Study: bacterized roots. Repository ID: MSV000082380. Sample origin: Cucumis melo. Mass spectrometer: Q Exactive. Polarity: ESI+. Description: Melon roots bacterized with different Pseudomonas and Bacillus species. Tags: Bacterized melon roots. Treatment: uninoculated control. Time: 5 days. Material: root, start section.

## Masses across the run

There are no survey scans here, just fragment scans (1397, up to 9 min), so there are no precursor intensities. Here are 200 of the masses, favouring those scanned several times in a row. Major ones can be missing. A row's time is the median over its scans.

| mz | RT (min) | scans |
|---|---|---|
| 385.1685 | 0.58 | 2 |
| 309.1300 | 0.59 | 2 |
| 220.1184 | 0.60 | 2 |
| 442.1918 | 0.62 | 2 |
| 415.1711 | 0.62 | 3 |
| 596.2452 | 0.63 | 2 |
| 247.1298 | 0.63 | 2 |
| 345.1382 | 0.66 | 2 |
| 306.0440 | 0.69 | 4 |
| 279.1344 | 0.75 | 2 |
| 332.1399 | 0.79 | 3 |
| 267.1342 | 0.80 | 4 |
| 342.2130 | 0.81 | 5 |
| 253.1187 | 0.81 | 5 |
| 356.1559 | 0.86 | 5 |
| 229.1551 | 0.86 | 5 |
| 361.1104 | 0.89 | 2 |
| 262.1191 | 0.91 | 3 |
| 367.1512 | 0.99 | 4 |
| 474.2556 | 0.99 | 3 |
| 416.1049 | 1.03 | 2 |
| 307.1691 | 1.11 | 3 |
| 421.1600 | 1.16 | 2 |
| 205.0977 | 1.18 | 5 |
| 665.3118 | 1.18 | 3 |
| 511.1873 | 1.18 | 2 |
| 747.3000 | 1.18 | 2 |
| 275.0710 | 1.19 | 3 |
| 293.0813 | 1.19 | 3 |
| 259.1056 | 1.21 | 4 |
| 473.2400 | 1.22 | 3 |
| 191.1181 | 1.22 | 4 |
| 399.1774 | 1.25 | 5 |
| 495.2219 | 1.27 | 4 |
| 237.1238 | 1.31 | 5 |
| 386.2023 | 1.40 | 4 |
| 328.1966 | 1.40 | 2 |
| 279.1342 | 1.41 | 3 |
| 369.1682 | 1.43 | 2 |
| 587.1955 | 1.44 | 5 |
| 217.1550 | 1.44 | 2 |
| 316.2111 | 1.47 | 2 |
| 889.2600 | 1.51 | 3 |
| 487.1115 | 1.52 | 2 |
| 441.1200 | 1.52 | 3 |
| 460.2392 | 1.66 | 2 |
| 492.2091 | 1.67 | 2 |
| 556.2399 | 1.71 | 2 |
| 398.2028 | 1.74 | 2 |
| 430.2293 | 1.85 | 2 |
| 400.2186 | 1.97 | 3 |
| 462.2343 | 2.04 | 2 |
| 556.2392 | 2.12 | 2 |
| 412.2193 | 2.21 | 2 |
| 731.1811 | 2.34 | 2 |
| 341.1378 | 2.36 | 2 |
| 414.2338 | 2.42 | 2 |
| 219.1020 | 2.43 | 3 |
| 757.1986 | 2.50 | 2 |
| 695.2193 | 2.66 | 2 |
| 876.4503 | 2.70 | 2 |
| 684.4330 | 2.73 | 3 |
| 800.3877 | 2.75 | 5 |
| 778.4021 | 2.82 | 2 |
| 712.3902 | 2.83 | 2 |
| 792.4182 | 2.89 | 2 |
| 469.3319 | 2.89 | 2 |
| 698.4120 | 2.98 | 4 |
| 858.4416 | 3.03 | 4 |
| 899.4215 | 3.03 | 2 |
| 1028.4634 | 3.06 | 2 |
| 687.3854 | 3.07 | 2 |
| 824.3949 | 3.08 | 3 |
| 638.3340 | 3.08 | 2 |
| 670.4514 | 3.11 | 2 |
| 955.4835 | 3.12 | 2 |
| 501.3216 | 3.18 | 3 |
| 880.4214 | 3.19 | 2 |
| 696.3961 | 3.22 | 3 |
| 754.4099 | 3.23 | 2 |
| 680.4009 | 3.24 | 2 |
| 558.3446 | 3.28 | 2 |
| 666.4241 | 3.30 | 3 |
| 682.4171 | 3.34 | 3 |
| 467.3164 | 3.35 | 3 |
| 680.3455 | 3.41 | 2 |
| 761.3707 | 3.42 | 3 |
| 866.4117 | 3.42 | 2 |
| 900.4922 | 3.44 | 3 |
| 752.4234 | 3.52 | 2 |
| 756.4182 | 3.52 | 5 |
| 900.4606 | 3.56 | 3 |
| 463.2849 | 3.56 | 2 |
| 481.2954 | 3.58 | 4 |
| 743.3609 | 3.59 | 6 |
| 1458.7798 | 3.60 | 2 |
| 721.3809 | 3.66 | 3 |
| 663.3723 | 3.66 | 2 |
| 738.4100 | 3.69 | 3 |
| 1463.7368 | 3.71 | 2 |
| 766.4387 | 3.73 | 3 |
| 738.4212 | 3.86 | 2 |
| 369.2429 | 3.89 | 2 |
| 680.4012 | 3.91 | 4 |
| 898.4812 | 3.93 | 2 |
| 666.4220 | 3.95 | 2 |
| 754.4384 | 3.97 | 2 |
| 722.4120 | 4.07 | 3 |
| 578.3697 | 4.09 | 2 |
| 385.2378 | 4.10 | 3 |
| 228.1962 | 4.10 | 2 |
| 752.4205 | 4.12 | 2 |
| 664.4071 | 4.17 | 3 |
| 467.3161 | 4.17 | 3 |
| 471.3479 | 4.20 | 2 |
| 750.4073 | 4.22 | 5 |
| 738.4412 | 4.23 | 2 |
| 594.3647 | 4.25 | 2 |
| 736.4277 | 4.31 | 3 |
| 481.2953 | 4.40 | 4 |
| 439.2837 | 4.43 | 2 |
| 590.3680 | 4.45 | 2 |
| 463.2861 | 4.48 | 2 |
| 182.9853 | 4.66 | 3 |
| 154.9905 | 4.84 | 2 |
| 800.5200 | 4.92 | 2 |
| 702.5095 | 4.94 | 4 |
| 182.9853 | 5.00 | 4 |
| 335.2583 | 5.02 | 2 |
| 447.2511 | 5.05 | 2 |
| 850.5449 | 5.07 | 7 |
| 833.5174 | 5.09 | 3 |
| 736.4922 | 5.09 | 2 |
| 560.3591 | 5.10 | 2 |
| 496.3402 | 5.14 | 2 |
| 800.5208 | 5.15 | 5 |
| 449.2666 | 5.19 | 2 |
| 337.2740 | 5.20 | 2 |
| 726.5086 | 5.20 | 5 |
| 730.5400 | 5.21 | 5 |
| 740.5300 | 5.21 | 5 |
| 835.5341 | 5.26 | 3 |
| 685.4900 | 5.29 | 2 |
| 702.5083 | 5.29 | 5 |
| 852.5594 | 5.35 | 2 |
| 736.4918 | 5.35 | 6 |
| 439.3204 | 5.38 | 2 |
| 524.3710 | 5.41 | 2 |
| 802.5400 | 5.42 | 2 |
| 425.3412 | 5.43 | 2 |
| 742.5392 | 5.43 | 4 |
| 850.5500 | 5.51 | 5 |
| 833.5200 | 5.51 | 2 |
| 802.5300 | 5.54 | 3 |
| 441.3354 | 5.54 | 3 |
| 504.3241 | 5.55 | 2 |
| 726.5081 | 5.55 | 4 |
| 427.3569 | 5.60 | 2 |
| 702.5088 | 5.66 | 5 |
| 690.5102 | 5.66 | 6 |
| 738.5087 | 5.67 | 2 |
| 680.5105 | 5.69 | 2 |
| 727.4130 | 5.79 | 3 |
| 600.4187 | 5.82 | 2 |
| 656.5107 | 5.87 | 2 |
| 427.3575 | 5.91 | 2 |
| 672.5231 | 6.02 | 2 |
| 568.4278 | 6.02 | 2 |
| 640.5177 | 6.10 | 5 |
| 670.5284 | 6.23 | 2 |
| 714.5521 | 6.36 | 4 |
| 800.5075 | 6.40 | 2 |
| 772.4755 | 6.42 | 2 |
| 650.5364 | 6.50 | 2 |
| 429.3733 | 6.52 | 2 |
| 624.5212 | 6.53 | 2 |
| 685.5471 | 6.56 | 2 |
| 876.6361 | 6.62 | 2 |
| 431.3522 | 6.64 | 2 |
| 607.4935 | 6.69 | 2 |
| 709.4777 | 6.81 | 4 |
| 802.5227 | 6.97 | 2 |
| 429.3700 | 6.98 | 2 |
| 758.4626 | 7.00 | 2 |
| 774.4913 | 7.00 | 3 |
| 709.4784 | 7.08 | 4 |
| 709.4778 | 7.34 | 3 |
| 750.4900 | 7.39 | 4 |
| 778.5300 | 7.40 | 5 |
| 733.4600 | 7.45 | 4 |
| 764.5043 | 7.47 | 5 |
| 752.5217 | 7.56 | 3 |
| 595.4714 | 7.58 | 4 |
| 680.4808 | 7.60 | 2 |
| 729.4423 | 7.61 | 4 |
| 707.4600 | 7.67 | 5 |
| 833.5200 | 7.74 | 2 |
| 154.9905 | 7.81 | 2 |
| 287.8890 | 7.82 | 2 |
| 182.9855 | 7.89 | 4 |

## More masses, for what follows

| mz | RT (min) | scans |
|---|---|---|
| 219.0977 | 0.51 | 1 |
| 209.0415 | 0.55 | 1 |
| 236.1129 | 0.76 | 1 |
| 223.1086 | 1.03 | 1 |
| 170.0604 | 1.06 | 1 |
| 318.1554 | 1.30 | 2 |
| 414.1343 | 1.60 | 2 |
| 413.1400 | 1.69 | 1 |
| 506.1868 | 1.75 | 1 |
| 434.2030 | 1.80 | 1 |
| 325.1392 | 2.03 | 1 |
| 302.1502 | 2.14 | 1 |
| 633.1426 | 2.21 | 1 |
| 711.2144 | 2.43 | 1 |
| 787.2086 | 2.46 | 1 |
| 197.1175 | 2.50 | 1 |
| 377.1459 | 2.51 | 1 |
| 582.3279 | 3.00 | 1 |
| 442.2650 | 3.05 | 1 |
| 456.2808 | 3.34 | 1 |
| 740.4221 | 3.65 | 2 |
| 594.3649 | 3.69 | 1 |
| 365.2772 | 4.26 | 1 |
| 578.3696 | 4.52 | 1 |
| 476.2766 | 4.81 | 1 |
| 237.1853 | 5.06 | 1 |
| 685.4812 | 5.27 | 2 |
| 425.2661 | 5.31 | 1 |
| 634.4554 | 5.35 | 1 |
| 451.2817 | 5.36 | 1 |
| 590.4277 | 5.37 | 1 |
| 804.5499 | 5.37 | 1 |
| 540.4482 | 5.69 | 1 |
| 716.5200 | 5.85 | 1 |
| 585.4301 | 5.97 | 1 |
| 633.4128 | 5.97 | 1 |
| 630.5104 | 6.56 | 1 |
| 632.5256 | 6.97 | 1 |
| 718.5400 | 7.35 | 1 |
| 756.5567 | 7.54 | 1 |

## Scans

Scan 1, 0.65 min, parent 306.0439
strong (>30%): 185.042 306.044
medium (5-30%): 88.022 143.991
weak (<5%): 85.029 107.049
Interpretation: Likely CN(C)C(=S)SC1OC(CO)C(O)C(O)C1O (C9H17NO5S2, [M+Na]+). Estimated probability 0.75.
Candidates for C9H17NO5S2 [M+Na]+, with the chance of each:
CN(C)C(=S)SC1OC(CO)C(O)C(O)C1O, p=0.75
not listed, p=0.25
Annotated peaks:
306.044 C9H17NNaO5S2+ precursor
143.991 C3H7NNaS2+
88.022 C3H6NS+

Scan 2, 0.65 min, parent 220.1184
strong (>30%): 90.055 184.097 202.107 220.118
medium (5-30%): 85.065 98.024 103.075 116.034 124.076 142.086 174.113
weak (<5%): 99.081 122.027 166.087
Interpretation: C9H17NO5, seen as [M+H]+. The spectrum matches pantothenic acid, CC(C)(CO)C(O)C(=O)NCCC(=O)O (MSI level 2). (Organic oxygen compounds > Organooxygen compounds).
Annotated peaks:
220.118 C9H18NO5+ precursor
202.107 C9H16NO4+
184.097 C9H14NO3+
174.113 C8H16NO3+
166.087 C9H12NO2+
142.086 C7H12NO2+
124.076 C7H10NO+
116.034 C4H6NO3+ (*C(=O)NCCC(=O)O)
103.075 C5H11O2+ (*C(O)C(C)(C)CO)
98.024 C4H4NO2+
90.055 C3H8NO2+
85.065 C5H9O+

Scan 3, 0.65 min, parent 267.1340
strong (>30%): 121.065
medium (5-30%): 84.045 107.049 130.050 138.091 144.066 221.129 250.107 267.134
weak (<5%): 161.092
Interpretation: Likely gamma-glutamyltyramine, NC(CCC(=O)NCCc1ccc(O)cc1)C(=O)O (C13H18N2O4, [M+H]+). Estimated probability 0.71. Class: Carboxylic acids and derivatives.
Candidates for C13H18N2O4 [M+H]+, with the chance of each:
gamma-glutamyltyramine, NC(CCC(=O)NCCc1ccc(O)cc1)C(=O)O, p=0.71
NC(=O)CCC(NCCc1ccc(O)cc1)C(=O)O, p=0.03
not listed, p=0.26
Annotated peaks:
267.134 C13H19N2O4+ precursor
250.107 C13H16NO4+
221.129 C12H17N2O2+
144.066 C6H10NO3+
138.091 C8H12NO+ (*NCCc1ccc(O)cc1)
130.050 C5H8NO3+ (*C(=O)CCC(N)C(=O)O)
121.065 C8H9O+ (*CCc1ccc(O)cc1)
107.049 C7H7O+ hydroxybenzyl
84.045 C4H6NO+

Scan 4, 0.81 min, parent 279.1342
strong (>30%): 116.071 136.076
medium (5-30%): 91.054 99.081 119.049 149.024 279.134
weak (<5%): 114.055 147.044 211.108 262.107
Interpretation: [M+H]+ of tyrosyl-proline (C14H18N2O4); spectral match. NC(Cc1ccc(O)cc1)C(=O)N1CCCC1C(=O)O. Belongs to Organic acids and derivatives > Carboxylic acids and derivatives.
Annotated peaks:
279.134 C14H19N2O4+ precursor
262.107 C14H16NO4+
147.044 C9H7O2+
136.076 C8H10NO+ tyrosine immonium
119.049 C8H7O+
116.071 C5H10NO2+ (*N1CCCC1C(=O)O)
114.055 C5H8NO2+ (*N1CCCC1C(=O)O)
91.054 C7H7+ benzyl/tropylium

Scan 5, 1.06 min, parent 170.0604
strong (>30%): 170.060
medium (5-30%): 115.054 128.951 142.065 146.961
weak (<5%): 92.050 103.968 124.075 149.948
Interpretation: [M+H-H2O]+ of C11H9NO2; best candidate, uncertain: Indoleacrylic acid, O=C(O)C=Cc1c[nH]c2ccccc12.

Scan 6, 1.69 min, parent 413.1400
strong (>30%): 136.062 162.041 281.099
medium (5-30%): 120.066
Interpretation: Likely N6-Threonylcarbamoyladenosine, CC(O)C(NC(=O)Nc1ncnc2c1ncn2C1OC(CO)C(O)C1O)C(=O)O (C15H20N6O8, [M+H]+). Estimated probability 0.76. Class: Purine nucleosides.
Candidates for C15H20N6O8 [M+H]+, with the chance of each:
N6-Threonylcarbamoyladenosine, CC(O)C(NC(=O)Nc1ncnc2c1ncn2C1OC(CO)C(O)C1O)C(=O)O, p=0.76
not listed, p=0.24
Annotated peaks:
281.099 C10H13N6O4+ (*n1cnc2c(NC(=O)NC(C(=O)O)C(C)O)ncnc21)
162.041 C6H4N5O+
136.062 C5H6N5+ protonated adenine
120.066 C4H10NO3+ (*NC(C(=O)O)C(C)O)

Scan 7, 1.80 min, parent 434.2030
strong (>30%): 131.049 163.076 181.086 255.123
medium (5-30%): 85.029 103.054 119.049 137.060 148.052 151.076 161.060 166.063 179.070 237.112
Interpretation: Tentatively COc1cc(C=CCO)ccc1OC(CO)COC1OC(CO)C(O)C(O)C1O or a related isomer (C19H28O10, [M+NH4]+). Estimated probability 0.52.
Candidates for C19H28O10 [M+NH4]+, with the chance of each:
COc1cc(C=CCO)ccc1OC(CO)COC1OC(CO)C(O)C(O)C1O, p=0.28
COc1cc(C=CCOC(CO)COC2OC(CO)C(O)C(O)C2O)ccc1O, p=0.13
not listed, p=0.59
Annotated peaks:
255.123 C13H19O5+
237.112 C13H17O4+
181.086 C10H13O3+
179.070 C10H11O3+
166.063 C9H10O3+•
163.076 C10H11O2+
161.060 C10H9O2+
151.076 C9H11O2+
148.052 C9H8O2+•
137.060 C8H9O2+
131.049 C9H7O+
119.049 C8H7O+
103.054 C8H7+
85.029 C4H5O2+

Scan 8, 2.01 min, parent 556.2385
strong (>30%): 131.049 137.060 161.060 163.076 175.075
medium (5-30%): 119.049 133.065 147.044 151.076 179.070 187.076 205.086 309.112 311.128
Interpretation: Tentatively COc1cc(C(OC2OC(CO)C(O)C(O)C2O)C(CO)Oc2ccc(C=CCO)cc2OC)ccc1O or a related isomer (C26H34O12, [M+NH4]+). Estimated probability 0.53.
Annotated peaks:
205.086 C12H13O3+
187.076 C12H11O2+
179.070 C10H11O3+
175.075 C11H11O2+
163.076 C10H11O2+
161.060 C10H9O2+
151.076 C9H11O2+
147.044 C9H7O2+
137.060 C8H9O2+
133.065 C9H9O+
131.049 C9H7O+
119.049 C8H7O+

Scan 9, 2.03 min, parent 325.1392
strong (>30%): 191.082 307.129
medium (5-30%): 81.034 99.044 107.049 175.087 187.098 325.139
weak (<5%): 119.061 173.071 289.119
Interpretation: [M+H]+ of C15H20N2O6; best candidate, uncertain: Quinoxalinedione + 2Methyl +, Cc1cc2[nH]c(=O)c(=O)n(CC(O)C(O)C(O)CO)c2cc1C. This scan alone may not settle the call. Estimated probability 0.66.
Candidates for C15H20N2O6 [M+H]+, with the chance of each:
Quinoxalinedione + 2Methyl +, Cc1cc2[nH]c(=O)c(=O)n(CC(O)C(O)C(O)CO)c2cc1C, p=0.66
not listed, p=0.34
Annotated peaks:
325.139 C15H21N2O6+ precursor
307.129 C15H19N2O5+
191.082 C10H11N2O2+
175.087 C10H11N2O+
107.049 C7H7O+
99.044 C5H7O2+
81.034 C5H5O+

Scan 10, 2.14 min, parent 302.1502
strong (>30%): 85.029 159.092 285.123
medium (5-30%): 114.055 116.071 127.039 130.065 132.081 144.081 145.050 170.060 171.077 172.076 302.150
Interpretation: Level 3: C16H19N3O3 | [M+H]+ | trp-pro or isomer | NC(Cc1c[nH]c2ccccc12)C(=O)N1CCCC1C(=O)O. Compound class: Organic acids and derivatives > Carboxylic acids and derivatives.
Annotated peaks:
302.150 C16H20N3O3+ precursor
285.123 C16H17N2O3+
170.060 C11H8NO+
159.092 C10H11N2+
144.081 C10H10N+
132.081 C9H10N+

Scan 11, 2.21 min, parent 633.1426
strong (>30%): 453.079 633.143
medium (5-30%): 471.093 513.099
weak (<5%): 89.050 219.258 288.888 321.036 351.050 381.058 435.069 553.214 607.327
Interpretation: Tentatively Lutonarin, O=c1cc(-c2ccc(O)c(O)c2)oc2cc(OC3OC(CO)C(O)C(O)C3O)c(C3OC(CO)C(O)C(O)C3O)c(O)c12 or a related isomer (C27H30O16, [M+Na]+). Estimated probability 0.53. Class: Flavonoids.
Candidates for C27H30O16 [M+Na]+, with the chance of each:
Lutonarin, O=c1cc(-c2ccc(O)c(O)c2)oc2cc(OC3OC(CO)C(O)C(O)C3O)c(C3OC(CO)C(O)C(O)C3O)c(O)c12, p=0.20
Meloside L, O=c1cc(-c2ccc(O)c(O)c2)oc2cc(O)c(C3OC(CO)C(O)C(O)C3OC3OC(CO)C(O)C(O)C3O)c(O)c12, p=0.06
2''-O-Galactopyranosylorientin, O=c1cc(-c2ccc(O)c(O)c2)oc2c(C3OC(CO)C(O)C(O)C3OC3OC(CO)C(O)C(O)C3O)c(O)cc(O)c12, p=0.04
not listed, p=0.70
Annotated peaks:
633.143 C27H30NaO16+ precursor
513.099 C23H22NaO12+
471.093 C23H19O11+
453.079 C21H18NaO10+
435.069 C21H16NaO9+
381.058 C18H14NaO8+
351.050 C19H11O7+
321.036 C16H10NaO6+

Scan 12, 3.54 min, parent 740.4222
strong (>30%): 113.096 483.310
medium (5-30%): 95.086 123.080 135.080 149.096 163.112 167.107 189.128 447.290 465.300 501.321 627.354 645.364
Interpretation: Tentative: Arvenin II (C38H58O13, [M+NH4]+), CC(=O)OC(C)(C)CCC(=O)C(C)(O)C1C(O)CC2(C)C3CC=C4C(CC(OC5OC(CO)C(O)C(O)C5O)C(=O)C4(C)C)C3(C)C(=O)CC12C, or a close isomer. Class: Lipids and lipid-like molecules / Steroids and steroid derivatives.
Annotated peaks:
645.364 C36H53O10+
501.321 C30H45O6+
483.310 C30H43O5+
189.128 C13H17O+
167.107 C10H15O2+
163.112 C11H15O+
149.096 C10H13O+
135.080 C9H11O+
123.080 C8H11O+
113.096 C7H13O+
95.086 C7H11+

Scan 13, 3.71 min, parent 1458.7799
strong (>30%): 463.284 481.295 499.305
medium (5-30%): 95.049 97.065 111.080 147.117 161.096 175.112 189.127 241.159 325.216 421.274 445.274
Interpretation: Tentatively Cucurbitacin B 2-O-beta-D-glucoside, CC(=O)OC(C)(C)C=CC(=O)C(C)(O)C1C(O)CC2(C)C3CC=C4C(CC(OC5OC(CO)C(O)C(O)C5O)C(=O)C4(C)C)C3(C)C(=O)CC12C or a related isomer (C38H56O13, [2M+NH4]+). Estimated probability 0.69. Class: Steroids and steroid derivatives. Another ion of the same compound would help confirm this.
Annotated peaks:
499.305 C30H43O6+
481.295 C30H41O5+
463.284 C30H39O4+
445.274 C30H37O3+
421.274 C28H37O3+
325.216 C22H29O2+
241.159 C17H21O+
189.127 C13H17O+
175.112 C12H15O+
161.096 C11H13O+
147.117 C11H15+
111.080 C7H11O+
97.065 C6H9O+
95.049 C6H7O+

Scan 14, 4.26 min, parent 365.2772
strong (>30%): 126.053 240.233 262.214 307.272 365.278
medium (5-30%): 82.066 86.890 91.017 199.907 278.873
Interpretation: [M+Na]+ of C19H38N2O3: Lauramidopropyl betaine, CCCCCCCCCCCC(=O)NCCC[N+](C)(C)CC(=O)[O-], or an isomer much like it. Estimated probability 0.93. Class: Carboxylic acids and derivatives.
Annotated peaks:
365.278 C19H38N2NaO3+ precursor
307.272 C17H36N2NaO+
262.214 C15H29NNaO+
240.233 C15H30NO+
126.053 C4H9NNaO2+
82.066 C5H8N+

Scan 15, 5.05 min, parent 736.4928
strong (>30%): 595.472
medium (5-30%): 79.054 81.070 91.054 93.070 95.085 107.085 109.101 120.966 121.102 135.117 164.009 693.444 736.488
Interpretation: PE 36:6, C41H70NO8P, [M+H]+; phosphatidylethanolamine by its class-specific fragments. Only the total of carbons and double bonds is known.
Annotated peaks:
736.488 C41H71NO8P+ precursor
595.472 C39H63O4+
135.117 C10H15+
109.101 C8H13+
107.085 C8H11+
95.085 C7H11+
93.070 C7H9+
91.054 C7H7+
81.070 C6H9+
79.054 C6H7+

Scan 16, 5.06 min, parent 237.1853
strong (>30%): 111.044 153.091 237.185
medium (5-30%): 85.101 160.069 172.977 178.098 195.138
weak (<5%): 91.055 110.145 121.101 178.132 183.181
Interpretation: Likely CCCCCCc1c(O)cc(CCC)cc1O (C15H24O2, [M+H]+). Estimated probability 0.90. Class: Benzene and substituted derivatives.
Candidates for C15H24O2 [M+H]+, with the chance of each:
CCCCCCc1c(O)cc(CCC)cc1O, p=0.90
not listed, p=0.10
Annotated peaks:
237.185 C15H25O2+ precursor
195.138 C12H19O2+
153.091 C9H13O2+ (*c1c(O)cc(CCC)cc1O)
111.044 C6H7O2+
91.055 C7H7+ benzyl/tropylium
85.101 C6H13+ (*CCCCCC)

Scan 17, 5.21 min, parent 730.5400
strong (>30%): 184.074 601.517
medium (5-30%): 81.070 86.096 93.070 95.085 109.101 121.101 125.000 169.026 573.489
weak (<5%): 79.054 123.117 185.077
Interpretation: phosphatidylcholine; PC 32:2; C40H76NO8P; [M+H]+.
Annotated peaks:
601.517 C39H69O4+
573.489 C37H65O4+
184.074 C5H15NO4P+
169.026 C4H10O5P+
125.000 C2H6O4P+
109.101 C8H13+
95.085 C7H11+
93.070 C7H9+
86.096 C5H12N+
81.070 C6H9+

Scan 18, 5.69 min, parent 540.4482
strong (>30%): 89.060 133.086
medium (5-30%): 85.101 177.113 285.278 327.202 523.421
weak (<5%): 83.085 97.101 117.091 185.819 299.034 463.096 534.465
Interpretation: Tentatively CCCCCCCCCCCCCCOCCOCCOCCOCCOCCOCCOCCO or a related isomer (C28H58O8, [M+NH4]+). Estimated probability 0.51. Class: Organooxygen compounds.
Annotated peaks:
523.421 C28H59O8+
327.202 C14H31O8+
85.101 C6H13+

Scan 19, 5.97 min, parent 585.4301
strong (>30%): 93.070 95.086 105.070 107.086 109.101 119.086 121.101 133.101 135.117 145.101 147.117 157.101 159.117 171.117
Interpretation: C40H56O3, [M+H]+: Antheraxanthin or an isomer (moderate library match). CC(C=CC=C(C)C=CC1=C(C)CC(O)CC1(C)C)=CC=CC=C(C)C=CC=C(C)C=CC12OC1(C)CC(O)CC2(C)C. Class: Lipids and lipid-like molecules / Prenol lipids.
Annotated peaks:
171.117 C13H15+
159.117 C12H15+
157.101 C12H13+
147.117 C11H15+
145.101 C11H13+
135.117 C10H15+
133.101 C10H13+
119.086 C9H11+
109.101 C8H13+
107.086 C8H11+
105.070 C8H9+
95.086 C7H11+
93.070 C7H9+

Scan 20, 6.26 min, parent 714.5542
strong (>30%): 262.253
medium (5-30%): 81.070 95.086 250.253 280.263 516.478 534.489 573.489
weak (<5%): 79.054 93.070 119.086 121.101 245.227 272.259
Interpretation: A weak lead: HexCer 34:2;O3, C40H75NO9, [M+H]+. Estimated probability 0.63.
Annotated peaks:
573.489 C37H65O4+
534.489 C34H64NO3+
516.478 C34H62NO2+
280.263 C18H34NO+
272.259 C16H34NO2+
262.253 C18H32N+
250.253 C17H32N+
245.227 C18H29+
119.086 C9H11+
95.086 C7H11+
93.070 C7H9+
81.070 C6H9+

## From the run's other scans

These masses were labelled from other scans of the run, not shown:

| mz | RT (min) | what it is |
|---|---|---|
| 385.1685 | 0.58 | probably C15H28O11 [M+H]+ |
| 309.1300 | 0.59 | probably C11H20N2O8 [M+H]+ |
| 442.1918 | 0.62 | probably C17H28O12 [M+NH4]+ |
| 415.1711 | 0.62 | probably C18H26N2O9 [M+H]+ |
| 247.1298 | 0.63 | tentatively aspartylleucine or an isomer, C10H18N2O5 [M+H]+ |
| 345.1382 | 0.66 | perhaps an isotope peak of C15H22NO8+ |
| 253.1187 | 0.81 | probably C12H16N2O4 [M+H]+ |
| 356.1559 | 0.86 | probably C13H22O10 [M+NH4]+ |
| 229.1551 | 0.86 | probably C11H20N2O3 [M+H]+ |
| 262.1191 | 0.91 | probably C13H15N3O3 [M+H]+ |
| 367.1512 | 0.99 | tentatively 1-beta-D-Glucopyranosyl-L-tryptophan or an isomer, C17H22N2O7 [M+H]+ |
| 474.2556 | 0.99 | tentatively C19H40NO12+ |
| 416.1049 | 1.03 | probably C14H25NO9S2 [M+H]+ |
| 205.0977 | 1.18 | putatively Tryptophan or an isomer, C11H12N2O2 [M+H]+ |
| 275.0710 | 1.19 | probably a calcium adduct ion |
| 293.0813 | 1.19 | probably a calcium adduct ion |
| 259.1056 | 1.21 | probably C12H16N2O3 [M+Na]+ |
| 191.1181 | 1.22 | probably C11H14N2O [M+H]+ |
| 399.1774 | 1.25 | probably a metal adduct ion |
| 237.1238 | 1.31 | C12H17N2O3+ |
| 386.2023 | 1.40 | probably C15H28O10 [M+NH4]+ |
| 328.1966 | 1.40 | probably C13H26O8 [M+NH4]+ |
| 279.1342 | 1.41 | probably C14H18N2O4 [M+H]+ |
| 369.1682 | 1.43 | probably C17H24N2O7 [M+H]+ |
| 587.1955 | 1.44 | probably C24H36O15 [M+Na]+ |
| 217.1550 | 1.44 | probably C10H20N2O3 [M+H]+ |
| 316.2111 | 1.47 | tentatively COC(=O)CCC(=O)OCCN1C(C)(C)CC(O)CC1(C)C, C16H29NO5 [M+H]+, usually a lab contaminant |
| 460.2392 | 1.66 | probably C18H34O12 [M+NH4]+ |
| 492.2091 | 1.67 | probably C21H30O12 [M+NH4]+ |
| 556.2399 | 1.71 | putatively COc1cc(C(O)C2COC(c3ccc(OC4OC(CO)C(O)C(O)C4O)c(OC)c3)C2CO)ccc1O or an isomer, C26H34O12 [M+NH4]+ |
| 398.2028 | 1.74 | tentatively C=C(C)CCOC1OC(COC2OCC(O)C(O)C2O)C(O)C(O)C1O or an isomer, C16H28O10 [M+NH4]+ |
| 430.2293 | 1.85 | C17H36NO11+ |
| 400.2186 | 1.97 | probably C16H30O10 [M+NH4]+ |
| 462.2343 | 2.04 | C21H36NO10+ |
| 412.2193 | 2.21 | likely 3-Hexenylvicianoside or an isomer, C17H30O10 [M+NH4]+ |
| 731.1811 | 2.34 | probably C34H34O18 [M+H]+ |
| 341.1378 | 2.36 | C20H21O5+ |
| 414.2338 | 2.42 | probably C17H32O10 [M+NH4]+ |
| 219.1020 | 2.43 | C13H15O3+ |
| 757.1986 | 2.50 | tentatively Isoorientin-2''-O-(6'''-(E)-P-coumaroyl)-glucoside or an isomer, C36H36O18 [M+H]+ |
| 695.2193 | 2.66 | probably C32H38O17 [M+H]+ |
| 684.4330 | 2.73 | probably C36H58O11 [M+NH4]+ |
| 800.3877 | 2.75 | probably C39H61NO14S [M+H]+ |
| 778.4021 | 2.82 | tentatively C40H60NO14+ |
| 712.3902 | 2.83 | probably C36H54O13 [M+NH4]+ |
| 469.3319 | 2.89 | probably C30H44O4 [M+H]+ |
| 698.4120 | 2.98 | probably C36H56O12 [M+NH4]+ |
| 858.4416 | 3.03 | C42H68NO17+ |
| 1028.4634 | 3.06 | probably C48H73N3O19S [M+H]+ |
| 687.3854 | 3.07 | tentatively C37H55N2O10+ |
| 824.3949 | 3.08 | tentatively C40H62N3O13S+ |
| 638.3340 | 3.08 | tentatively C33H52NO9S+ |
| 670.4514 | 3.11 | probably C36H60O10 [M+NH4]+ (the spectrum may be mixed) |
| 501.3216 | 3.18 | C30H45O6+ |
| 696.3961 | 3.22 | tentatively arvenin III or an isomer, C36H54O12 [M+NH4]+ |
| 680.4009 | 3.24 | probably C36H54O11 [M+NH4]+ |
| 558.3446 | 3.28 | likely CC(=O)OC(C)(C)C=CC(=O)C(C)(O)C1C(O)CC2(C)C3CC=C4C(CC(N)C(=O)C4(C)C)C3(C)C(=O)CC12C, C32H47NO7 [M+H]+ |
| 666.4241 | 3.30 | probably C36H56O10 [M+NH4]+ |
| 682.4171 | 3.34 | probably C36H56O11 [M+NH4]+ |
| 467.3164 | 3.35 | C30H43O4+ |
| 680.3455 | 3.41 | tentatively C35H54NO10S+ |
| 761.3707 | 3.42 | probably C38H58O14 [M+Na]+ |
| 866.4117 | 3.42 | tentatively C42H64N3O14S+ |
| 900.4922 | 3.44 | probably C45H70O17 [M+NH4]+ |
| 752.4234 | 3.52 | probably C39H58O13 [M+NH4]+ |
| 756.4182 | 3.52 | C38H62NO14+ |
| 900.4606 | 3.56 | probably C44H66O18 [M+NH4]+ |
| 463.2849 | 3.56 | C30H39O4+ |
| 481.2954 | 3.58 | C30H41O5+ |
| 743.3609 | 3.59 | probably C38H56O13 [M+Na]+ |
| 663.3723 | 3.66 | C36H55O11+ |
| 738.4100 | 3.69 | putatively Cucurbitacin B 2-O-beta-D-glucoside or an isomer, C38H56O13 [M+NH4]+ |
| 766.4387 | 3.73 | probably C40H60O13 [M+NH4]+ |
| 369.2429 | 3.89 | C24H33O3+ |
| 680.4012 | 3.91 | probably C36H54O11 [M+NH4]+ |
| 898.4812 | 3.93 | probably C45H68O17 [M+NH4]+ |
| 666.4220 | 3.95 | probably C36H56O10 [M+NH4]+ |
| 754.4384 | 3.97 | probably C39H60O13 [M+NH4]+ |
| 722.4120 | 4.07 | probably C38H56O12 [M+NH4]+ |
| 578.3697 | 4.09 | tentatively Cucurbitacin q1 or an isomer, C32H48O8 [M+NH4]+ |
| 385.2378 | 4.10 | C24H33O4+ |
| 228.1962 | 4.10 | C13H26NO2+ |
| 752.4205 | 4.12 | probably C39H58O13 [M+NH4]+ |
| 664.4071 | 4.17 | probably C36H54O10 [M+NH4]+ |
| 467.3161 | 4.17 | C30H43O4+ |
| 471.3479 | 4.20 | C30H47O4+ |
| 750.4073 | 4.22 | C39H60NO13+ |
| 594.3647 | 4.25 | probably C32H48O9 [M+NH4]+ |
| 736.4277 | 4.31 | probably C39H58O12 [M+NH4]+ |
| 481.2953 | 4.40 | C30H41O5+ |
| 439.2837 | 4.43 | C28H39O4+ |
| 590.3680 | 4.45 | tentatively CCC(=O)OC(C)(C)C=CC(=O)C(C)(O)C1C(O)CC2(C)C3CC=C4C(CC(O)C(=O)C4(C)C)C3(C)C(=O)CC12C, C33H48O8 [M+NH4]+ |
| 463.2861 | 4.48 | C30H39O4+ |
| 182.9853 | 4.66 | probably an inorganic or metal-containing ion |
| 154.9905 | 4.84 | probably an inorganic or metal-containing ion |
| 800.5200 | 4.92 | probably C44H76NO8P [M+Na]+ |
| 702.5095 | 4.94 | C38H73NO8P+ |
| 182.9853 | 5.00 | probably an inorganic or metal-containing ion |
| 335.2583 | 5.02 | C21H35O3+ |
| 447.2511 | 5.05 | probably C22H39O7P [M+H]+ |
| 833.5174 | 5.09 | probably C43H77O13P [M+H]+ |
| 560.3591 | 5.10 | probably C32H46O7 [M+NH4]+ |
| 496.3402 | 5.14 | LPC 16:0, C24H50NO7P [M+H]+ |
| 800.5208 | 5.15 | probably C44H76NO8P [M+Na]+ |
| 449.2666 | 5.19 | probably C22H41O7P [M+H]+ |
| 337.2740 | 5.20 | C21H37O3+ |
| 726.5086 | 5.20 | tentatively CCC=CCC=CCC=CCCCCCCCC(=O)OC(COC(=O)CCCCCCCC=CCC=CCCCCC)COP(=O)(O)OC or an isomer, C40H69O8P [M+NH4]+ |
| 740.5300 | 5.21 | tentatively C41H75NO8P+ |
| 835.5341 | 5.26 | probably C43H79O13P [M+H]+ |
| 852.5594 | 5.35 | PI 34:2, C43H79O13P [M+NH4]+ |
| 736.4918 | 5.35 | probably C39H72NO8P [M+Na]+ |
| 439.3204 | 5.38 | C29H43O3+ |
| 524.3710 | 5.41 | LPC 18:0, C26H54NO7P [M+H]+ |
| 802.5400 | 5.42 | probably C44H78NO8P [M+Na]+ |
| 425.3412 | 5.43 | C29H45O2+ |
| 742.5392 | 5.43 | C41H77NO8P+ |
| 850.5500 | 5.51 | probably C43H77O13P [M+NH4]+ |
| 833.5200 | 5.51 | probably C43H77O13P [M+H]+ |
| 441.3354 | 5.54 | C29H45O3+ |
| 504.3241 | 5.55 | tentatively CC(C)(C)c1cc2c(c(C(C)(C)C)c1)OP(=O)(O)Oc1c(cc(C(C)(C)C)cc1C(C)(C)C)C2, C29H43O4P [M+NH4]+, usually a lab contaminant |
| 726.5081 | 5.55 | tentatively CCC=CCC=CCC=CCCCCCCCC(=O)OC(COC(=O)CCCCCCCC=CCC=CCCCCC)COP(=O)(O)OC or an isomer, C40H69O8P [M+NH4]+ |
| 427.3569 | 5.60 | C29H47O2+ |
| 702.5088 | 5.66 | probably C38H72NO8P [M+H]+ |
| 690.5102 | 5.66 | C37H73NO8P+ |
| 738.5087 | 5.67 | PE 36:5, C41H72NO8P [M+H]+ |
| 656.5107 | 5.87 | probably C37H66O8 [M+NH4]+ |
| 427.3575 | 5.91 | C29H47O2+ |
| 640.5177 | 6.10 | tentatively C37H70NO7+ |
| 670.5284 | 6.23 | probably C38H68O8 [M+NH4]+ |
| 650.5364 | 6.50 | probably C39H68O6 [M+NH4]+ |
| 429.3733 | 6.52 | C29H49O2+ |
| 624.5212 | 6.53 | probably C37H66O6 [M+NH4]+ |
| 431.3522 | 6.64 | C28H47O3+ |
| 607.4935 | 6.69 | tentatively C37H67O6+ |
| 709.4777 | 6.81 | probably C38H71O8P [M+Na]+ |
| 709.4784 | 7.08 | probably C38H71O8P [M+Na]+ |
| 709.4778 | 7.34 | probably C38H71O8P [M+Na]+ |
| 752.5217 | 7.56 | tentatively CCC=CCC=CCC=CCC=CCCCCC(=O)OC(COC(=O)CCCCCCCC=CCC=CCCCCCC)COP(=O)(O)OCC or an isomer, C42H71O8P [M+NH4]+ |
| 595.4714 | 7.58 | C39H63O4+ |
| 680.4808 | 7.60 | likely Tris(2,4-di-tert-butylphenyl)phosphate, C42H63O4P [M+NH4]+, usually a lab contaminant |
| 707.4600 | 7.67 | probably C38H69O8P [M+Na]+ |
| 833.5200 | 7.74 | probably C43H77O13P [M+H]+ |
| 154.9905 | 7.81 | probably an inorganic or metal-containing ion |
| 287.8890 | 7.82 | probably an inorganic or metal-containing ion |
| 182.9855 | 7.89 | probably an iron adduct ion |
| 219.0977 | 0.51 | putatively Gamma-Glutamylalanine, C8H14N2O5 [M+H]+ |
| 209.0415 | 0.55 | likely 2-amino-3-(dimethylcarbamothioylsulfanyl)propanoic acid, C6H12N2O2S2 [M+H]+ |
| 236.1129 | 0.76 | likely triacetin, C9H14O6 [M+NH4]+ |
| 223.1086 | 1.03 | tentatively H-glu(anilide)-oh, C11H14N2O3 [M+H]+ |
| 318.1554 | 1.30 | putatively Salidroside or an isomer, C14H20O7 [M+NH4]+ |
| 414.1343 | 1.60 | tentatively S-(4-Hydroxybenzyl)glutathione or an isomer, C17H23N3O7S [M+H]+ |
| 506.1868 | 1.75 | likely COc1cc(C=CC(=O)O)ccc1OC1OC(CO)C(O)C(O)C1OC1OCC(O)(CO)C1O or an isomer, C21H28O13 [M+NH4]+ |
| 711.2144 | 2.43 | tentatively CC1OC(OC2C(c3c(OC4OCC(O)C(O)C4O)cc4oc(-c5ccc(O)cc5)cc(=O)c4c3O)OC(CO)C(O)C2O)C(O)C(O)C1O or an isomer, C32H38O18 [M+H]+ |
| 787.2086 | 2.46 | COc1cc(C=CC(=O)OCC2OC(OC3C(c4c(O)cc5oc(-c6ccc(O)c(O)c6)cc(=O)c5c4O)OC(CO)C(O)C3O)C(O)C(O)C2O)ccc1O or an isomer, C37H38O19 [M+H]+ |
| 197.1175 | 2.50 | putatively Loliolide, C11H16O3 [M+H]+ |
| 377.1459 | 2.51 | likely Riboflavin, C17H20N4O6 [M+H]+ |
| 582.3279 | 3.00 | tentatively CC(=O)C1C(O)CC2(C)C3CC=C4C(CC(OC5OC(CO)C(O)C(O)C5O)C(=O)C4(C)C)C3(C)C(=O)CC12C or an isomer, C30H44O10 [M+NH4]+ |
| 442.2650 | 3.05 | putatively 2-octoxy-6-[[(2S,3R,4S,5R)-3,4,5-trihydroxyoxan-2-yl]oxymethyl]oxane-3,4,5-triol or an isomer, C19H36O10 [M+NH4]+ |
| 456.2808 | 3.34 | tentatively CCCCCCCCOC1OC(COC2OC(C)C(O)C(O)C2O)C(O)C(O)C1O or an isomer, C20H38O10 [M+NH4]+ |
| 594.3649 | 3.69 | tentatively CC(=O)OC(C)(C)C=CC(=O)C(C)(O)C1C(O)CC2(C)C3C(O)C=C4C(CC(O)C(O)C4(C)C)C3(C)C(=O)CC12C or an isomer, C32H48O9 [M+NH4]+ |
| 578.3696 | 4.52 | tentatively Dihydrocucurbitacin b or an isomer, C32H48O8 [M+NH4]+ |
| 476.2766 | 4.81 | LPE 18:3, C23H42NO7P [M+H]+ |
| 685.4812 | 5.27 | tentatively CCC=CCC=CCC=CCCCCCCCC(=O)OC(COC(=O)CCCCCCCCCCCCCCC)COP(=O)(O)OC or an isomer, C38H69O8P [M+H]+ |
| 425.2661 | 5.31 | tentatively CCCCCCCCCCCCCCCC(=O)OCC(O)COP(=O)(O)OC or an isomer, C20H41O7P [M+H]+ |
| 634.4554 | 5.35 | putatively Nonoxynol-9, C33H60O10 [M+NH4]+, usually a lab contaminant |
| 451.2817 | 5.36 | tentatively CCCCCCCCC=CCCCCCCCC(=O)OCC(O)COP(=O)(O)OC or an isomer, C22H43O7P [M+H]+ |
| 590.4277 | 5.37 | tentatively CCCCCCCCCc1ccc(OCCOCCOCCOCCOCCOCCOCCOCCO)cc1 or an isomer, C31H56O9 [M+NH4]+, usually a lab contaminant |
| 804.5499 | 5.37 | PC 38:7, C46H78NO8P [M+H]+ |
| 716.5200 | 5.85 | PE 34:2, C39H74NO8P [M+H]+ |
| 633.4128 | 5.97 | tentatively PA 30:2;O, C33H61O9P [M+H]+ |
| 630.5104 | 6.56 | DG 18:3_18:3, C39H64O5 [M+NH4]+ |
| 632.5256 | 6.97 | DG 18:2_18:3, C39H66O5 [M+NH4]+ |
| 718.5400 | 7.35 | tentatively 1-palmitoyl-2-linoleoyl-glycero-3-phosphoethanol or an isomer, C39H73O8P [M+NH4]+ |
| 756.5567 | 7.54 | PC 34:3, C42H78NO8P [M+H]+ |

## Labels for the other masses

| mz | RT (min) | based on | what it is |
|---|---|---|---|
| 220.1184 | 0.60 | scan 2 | putatively pantothenic acid, C9H17NO5 [M+H]+ |
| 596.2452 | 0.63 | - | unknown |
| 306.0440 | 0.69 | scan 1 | likely CN(C)C(=S)SC1OC(CO)C(O)C(O)C1O, C9H17NO5S2 [M+Na]+ |
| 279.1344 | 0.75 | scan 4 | putatively tyrosyl-proline, C14H18N2O4 [M+H]+ |
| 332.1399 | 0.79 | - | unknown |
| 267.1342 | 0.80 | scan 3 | likely gamma-glutamyltyramine, C13H18N2O4 [M+H]+ |
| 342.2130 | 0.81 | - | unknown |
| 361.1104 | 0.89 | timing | probably [M+Na]+ of the molecule that gives 356.1559 (C13H22O10) |
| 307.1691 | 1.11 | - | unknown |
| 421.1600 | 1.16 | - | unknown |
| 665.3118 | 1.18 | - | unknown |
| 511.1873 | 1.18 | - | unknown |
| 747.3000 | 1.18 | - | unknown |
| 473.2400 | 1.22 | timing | probably [2M+H]+ of the molecule that gives 259.1056 (C12H16N2O3) |
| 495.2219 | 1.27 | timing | probably [2M+Na]+ of the molecule that gives 259.1056 (C12H16N2O3) |
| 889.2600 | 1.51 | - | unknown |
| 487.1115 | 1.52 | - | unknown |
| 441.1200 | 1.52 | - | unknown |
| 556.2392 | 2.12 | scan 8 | tentatively COc1cc(C(OC2OC(CO)C(O)C(O)C2O)C(CO)Oc2ccc(C=CCO)cc2OC)ccc1O or an isomer, C26H34O12 [M+NH4]+ |
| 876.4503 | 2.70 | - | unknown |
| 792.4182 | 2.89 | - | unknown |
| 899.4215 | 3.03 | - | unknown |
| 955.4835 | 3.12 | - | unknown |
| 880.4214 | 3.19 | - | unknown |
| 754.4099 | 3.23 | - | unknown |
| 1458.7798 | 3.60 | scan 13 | tentatively Cucurbitacin B 2-O-beta-D-glucoside or an isomer, C38H56O13 [2M+NH4]+ |
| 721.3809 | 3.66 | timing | probably [M+H]+ of the molecule that gives 738.4100 (putatively Cucurbitacin B 2-O-beta-D-glucoside or an isomer) |
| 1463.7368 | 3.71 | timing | probably [2M+Na]+ of the molecule that gives 738.4100 (putatively Cucurbitacin B 2-O-beta-D-glucoside or an isomer) |
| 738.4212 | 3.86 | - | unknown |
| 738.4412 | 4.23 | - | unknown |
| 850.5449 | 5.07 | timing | probably [M+NH4]+ of the molecule that gives 833.5174 (C43H77O13P) |
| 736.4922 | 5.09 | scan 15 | PE 36:6, C41H70NO8P [M+H]+ |
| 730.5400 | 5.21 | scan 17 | PC 32:2, C40H76NO8P [M+H]+ |
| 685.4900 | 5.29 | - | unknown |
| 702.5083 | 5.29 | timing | probably [M+NH4]+ of the molecule that gives 685.4812 (C38H69O8P) |
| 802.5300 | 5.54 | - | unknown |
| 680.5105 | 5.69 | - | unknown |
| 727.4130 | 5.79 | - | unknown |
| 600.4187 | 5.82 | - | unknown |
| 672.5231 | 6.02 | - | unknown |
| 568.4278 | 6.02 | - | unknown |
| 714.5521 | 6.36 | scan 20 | tentatively HexCer 34:2;O3, C40H75NO9 [M+H]+ |
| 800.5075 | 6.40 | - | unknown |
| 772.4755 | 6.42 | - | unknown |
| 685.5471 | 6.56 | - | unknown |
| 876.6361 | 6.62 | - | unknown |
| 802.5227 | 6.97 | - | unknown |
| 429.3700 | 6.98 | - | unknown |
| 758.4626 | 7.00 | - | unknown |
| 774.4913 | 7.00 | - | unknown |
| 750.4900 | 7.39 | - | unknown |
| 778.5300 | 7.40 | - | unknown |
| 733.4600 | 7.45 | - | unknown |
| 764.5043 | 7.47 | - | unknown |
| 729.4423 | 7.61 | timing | probably [M+2Na-H]+ of the molecule that gives 707.4600 (C38H69O8P) |
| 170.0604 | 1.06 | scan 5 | tentatively Indoleacrylic acid, C11H9NO2 [M+H-H2O]+ |
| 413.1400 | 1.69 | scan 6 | likely N6-Threonylcarbamoyladenosine, C15H20N6O8 [M+H]+ |
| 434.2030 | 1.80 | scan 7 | tentatively COc1cc(C=CCO)ccc1OC(CO)COC1OC(CO)C(O)C(O)C1O or an isomer, C19H28O10 [M+NH4]+ |
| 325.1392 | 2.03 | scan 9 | tentatively Quinoxalinedione + 2Methyl +, C15H20N2O6 [M+H]+ |
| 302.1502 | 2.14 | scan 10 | tentatively trp-pro or an isomer, C16H19N3O3 [M+H]+ |
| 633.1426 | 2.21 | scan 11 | tentatively Lutonarin or an isomer, C27H30O16 [M+Na]+ |
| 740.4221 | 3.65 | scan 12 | tentatively Arvenin II or an isomer, C38H58O13 [M+NH4]+ |
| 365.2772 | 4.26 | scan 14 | Lauramidopropyl betaine or an isomer, C19H38N2O3 [M+Na]+, usually a lab contaminant |
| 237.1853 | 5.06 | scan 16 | likely CCCCCCc1c(O)cc(CCC)cc1O, C15H24O2 [M+H]+ |
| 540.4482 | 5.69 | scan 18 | tentatively CCCCCCCCCCCCCCOCCOCCOCCOCCOCCOCCOCCO or an isomer, C28H58O8 [M+NH4]+, usually a lab contaminant |
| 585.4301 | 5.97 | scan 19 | tentatively Antheraxanthin or an isomer, C40H56O3 [M+H]+ |

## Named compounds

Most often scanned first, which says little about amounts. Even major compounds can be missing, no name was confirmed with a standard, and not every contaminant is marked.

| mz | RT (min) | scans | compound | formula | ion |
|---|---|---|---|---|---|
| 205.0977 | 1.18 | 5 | putatively Tryptophan or an isomer | C11H12N2O2 | [M+H]+ |
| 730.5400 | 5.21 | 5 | PC 32:2 | C40H76NO8P | [M+H]+ |
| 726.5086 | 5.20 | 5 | tentatively CCC=CCC=CCC=CCCCCCCCC(=O)OC(COC(=O)CCCCCCCC=CCC=CCCCCC)COP(=O)(O)OC or an isomer | C40H69O8P | [M+NH4]+ |
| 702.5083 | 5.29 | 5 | tentatively CCC=CCC=CCC=CCCCCCCCC(=O)OC(COC(=O)CCCCCCCCCCCCCCC)COP(=O)(O)OC or an isomer | C38H69O8P | probably [M+NH4]+ |
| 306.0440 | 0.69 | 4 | likely CN(C)C(=S)SC1OC(CO)C(O)C(O)C1O | C9H17NO5S2 | [M+Na]+ |
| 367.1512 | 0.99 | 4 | tentatively 1-beta-D-Glucopyranosyl-L-tryptophan or an isomer | C17H22N2O7 | [M+H]+ |
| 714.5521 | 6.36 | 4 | tentatively HexCer 34:2;O3 | C40H75NO9 | [M+H]+ |
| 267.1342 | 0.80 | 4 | likely gamma-glutamyltyramine | C13H18N2O4 | [M+H]+ |
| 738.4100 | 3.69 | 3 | putatively Cucurbitacin B 2-O-beta-D-glucoside or an isomer | C38H56O13 | [M+NH4]+ |
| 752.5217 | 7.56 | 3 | tentatively CCC=CCC=CCC=CCC=CCCCCC(=O)OC(COC(=O)CCCCCCCC=CCC=CCCCCCC)COP(=O)(O)OCC or an isomer | C42H71O8P | [M+NH4]+ |
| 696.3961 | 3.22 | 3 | tentatively arvenin III or an isomer | C36H54O12 | [M+NH4]+ |
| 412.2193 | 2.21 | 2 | likely 3-Hexenylvicianoside or an isomer | C17H30O10 | [M+NH4]+ |
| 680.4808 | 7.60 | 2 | likely Tris(2,4-di-tert-butylphenyl)phosphate, usually a lab contaminant | C42H63O4P | [M+NH4]+ |
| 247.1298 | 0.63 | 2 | tentatively aspartylleucine or an isomer | C10H18N2O5 | [M+H]+ |
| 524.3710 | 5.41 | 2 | LPC 18:0 | C26H54NO7P | [M+H]+ |
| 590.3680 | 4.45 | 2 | tentatively CCC(=O)OC(C)(C)C=CC(=O)C(C)(O)C1C(O)CC2(C)C3CC=C4C(CC(O)C(=O)C4(C)C)C3(C)C(=O)CC12C | C33H48O8 | [M+NH4]+ |
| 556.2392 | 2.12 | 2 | tentatively COc1cc(C(OC2OC(CO)C(O)C(O)C2O)C(CO)Oc2ccc(C=CCO)cc2OC)ccc1O or an isomer | C26H34O12 | [M+NH4]+ |
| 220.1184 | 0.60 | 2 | putatively pantothenic acid | C9H17NO5 | [M+H]+ |
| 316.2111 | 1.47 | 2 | tentatively COC(=O)CCC(=O)OCCN1C(C)(C)CC(O)CC1(C)C, usually a lab contaminant | C16H29NO5 | [M+H]+ |
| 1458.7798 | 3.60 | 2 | tentatively Cucurbitacin B 2-O-beta-D-glucoside or an isomer | C38H56O13 | [2M+NH4]+ |
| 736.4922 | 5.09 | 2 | PE 36:6 | C41H70NO8P | [M+H]+ |
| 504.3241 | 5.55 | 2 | tentatively CC(C)(C)c1cc2c(c(C(C)(C)C)c1)OP(=O)(O)Oc1c(cc(C(C)(C)C)cc1C(C)(C)C)C2, usually a lab contaminant | C29H43O4P | [M+NH4]+ |
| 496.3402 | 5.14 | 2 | LPC 16:0 | C24H50NO7P | [M+H]+ |
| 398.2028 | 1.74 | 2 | tentatively C=C(C)CCOC1OC(COC2OCC(O)C(O)C2O)C(O)C(O)C1O or an isomer | C16H28O10 | [M+NH4]+ |
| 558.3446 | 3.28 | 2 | likely CC(=O)OC(C)(C)C=CC(=O)C(C)(O)C1C(O)CC2(C)C3CC=C4C(CC(N)C(=O)C4(C)C)C3(C)C(=O)CC12C | C32H47NO7 | [M+H]+ |
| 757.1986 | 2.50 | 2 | tentatively Isoorientin-2''-O-(6'''-(E)-P-coumaroyl)-glucoside or an isomer | C36H36O18 | [M+H]+ |
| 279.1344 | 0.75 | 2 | putatively tyrosyl-proline | C14H18N2O4 | [M+H]+ |
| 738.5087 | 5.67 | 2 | PE 36:5 | C41H72NO8P | [M+H]+ |
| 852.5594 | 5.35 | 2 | PI 34:2 | C43H79O13P | [M+NH4]+ |
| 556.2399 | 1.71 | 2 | putatively COc1cc(C(O)C2COC(c3ccc(OC4OC(CO)C(O)C(O)C4O)c(OC)c3)C2CO)ccc1O or an isomer | C26H34O12 | [M+NH4]+ |
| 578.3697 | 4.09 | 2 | tentatively Cucurbitacin q1 or an isomer | C32H48O8 | [M+NH4]+ |
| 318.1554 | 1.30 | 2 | putatively Salidroside or an isomer | C14H20O7 | [M+NH4]+ |
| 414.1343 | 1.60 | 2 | tentatively S-(4-Hydroxybenzyl)glutathione or an isomer | C17H23N3O7S | [M+H]+ |
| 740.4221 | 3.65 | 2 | tentatively Arvenin II or an isomer | C38H58O13 | [M+NH4]+ |
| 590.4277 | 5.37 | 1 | tentatively CCCCCCCCCc1ccc(OCCOCCOCCOCCOCCOCCOCCOCCO)cc1 or an isomer, usually a lab contaminant | C31H56O9 | [M+NH4]+ |
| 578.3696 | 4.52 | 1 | tentatively Dihydrocucurbitacin b or an isomer | C32H48O8 | [M+NH4]+ |
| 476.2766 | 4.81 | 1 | LPE 18:3 | C23H42NO7P | [M+H]+ |
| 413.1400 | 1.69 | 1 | likely N6-Threonylcarbamoyladenosine | C15H20N6O8 | [M+H]+ |
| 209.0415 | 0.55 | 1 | likely 2-amino-3-(dimethylcarbamothioylsulfanyl)propanoic acid | C6H12N2O2S2 | [M+H]+ |
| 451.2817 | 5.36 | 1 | tentatively CCCCCCCCC=CCCCCCCCC(=O)OCC(O)COP(=O)(O)OC or an isomer | C22H43O7P | [M+H]+ |
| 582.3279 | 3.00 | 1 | tentatively CC(=O)C1C(O)CC2(C)C3CC=C4C(CC(OC5OC(CO)C(O)C(O)C5O)C(=O)C4(C)C)C3(C)C(=O)CC12C or an isomer | C30H44O10 | [M+NH4]+ |
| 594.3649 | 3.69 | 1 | tentatively CC(=O)OC(C)(C)C=CC(=O)C(C)(O)C1C(O)CC2(C)C3C(O)C=C4C(CC(O)C(O)C4(C)C)C3(C)C(=O)CC12C or an isomer | C32H48O9 | [M+NH4]+ |
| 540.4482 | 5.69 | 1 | tentatively CCCCCCCCCCCCCCOCCOCCOCCOCCOCCOCCOCCO or an isomer, usually a lab contaminant | C28H58O8 | [M+NH4]+ |
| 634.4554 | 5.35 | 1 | putatively Nonoxynol-9, usually a lab contaminant | C33H60O10 | [M+NH4]+ |
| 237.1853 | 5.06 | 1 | likely CCCCCCc1c(O)cc(CCC)cc1O | C15H24O2 | [M+H]+ |
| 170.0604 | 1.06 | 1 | tentatively Indoleacrylic acid | C11H9NO2 | [M+H-H2O]+ |
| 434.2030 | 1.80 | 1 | tentatively COc1cc(C=CCO)ccc1OC(CO)COC1OC(CO)C(O)C(O)C1O or an isomer | C19H28O10 | [M+NH4]+ |
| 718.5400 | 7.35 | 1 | tentatively 1-palmitoyl-2-linoleoyl-glycero-3-phosphoethanol or an isomer | C39H73O8P | [M+NH4]+ |
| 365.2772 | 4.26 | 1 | Lauramidopropyl betaine or an isomer, usually a lab contaminant | C19H38N2O3 | [M+Na]+ |
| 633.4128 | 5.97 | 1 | tentatively PA 30:2;O | C33H61O9P | [M+H]+ |
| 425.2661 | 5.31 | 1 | tentatively CCCCCCCCCCCCCCCC(=O)OCC(O)COP(=O)(O)OC or an isomer | C20H41O7P | [M+H]+ |
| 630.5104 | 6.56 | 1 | DG 18:3_18:3 | C39H64O5 | [M+NH4]+ |
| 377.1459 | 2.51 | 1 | likely Riboflavin | C17H20N4O6 | [M+H]+ |
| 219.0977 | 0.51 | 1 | putatively Gamma-Glutamylalanine | C8H14N2O5 | [M+H]+ |
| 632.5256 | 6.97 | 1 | DG 18:2_18:3 | C39H66O5 | [M+NH4]+ |
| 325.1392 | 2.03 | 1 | tentatively Quinoxalinedione + 2Methyl + | C15H20N2O6 | [M+H]+ |
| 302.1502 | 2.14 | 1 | tentatively trp-pro or an isomer | C16H19N3O3 | [M+H]+ |
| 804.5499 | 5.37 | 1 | PC 38:7 | C46H78NO8P | [M+H]+ |
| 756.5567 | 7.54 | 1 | PC 34:3 | C42H78NO8P | [M+H]+ |
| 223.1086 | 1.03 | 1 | tentatively H-glu(anilide)-oh | C11H14N2O3 | [M+H]+ |
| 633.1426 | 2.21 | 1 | tentatively Lutonarin or an isomer | C27H30O16 | [M+Na]+ |
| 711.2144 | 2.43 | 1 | tentatively CC1OC(OC2C(c3c(OC4OCC(O)C(O)C4O)cc4oc(-c5ccc(O)cc5)cc(=O)c4c3O)OC(CO)C(O)C2O)C(O)C(O)C1O or an isomer | C32H38O18 | [M+H]+ |
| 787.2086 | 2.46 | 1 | COc1cc(C=CC(=O)OCC2OC(OC3C(c4c(O)cc5oc(-c6ccc(O)c(O)c6)cc(=O)c5c4O)OC(CO)C(O)C3O)C(O)C(O)C2O)ccc1O or an isomer | C37H38O19 | [M+H]+ |
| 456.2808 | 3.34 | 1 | tentatively CCCCCCCCOC1OC(COC2OC(C)C(O)C(O)C2O)C(O)C(O)C1O or an isomer | C20H38O10 | [M+NH4]+ |
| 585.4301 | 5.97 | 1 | tentatively Antheraxanthin or an isomer | C40H56O3 | [M+H]+ |
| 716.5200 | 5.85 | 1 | PE 34:2 | C39H74NO8P | [M+H]+ |
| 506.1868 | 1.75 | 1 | likely COc1cc(C=CC(=O)O)ccc1OC1OC(CO)C(O)C(O)C1OC1OCC(O)(CO)C1O or an isomer | C21H28O13 | [M+NH4]+ |
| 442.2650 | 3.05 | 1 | putatively 2-octoxy-6-[[(2S,3R,4S,5R)-3,4,5-trihydroxyoxan-2-yl]oxymethyl]oxane-3,4,5-triol or an isomer | C19H36O10 | [M+NH4]+ |
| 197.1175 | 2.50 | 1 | putatively Loliolide | C11H16O3 | [M+H]+ |
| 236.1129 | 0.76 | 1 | likely triacetin | C9H14O6 | [M+NH4]+ |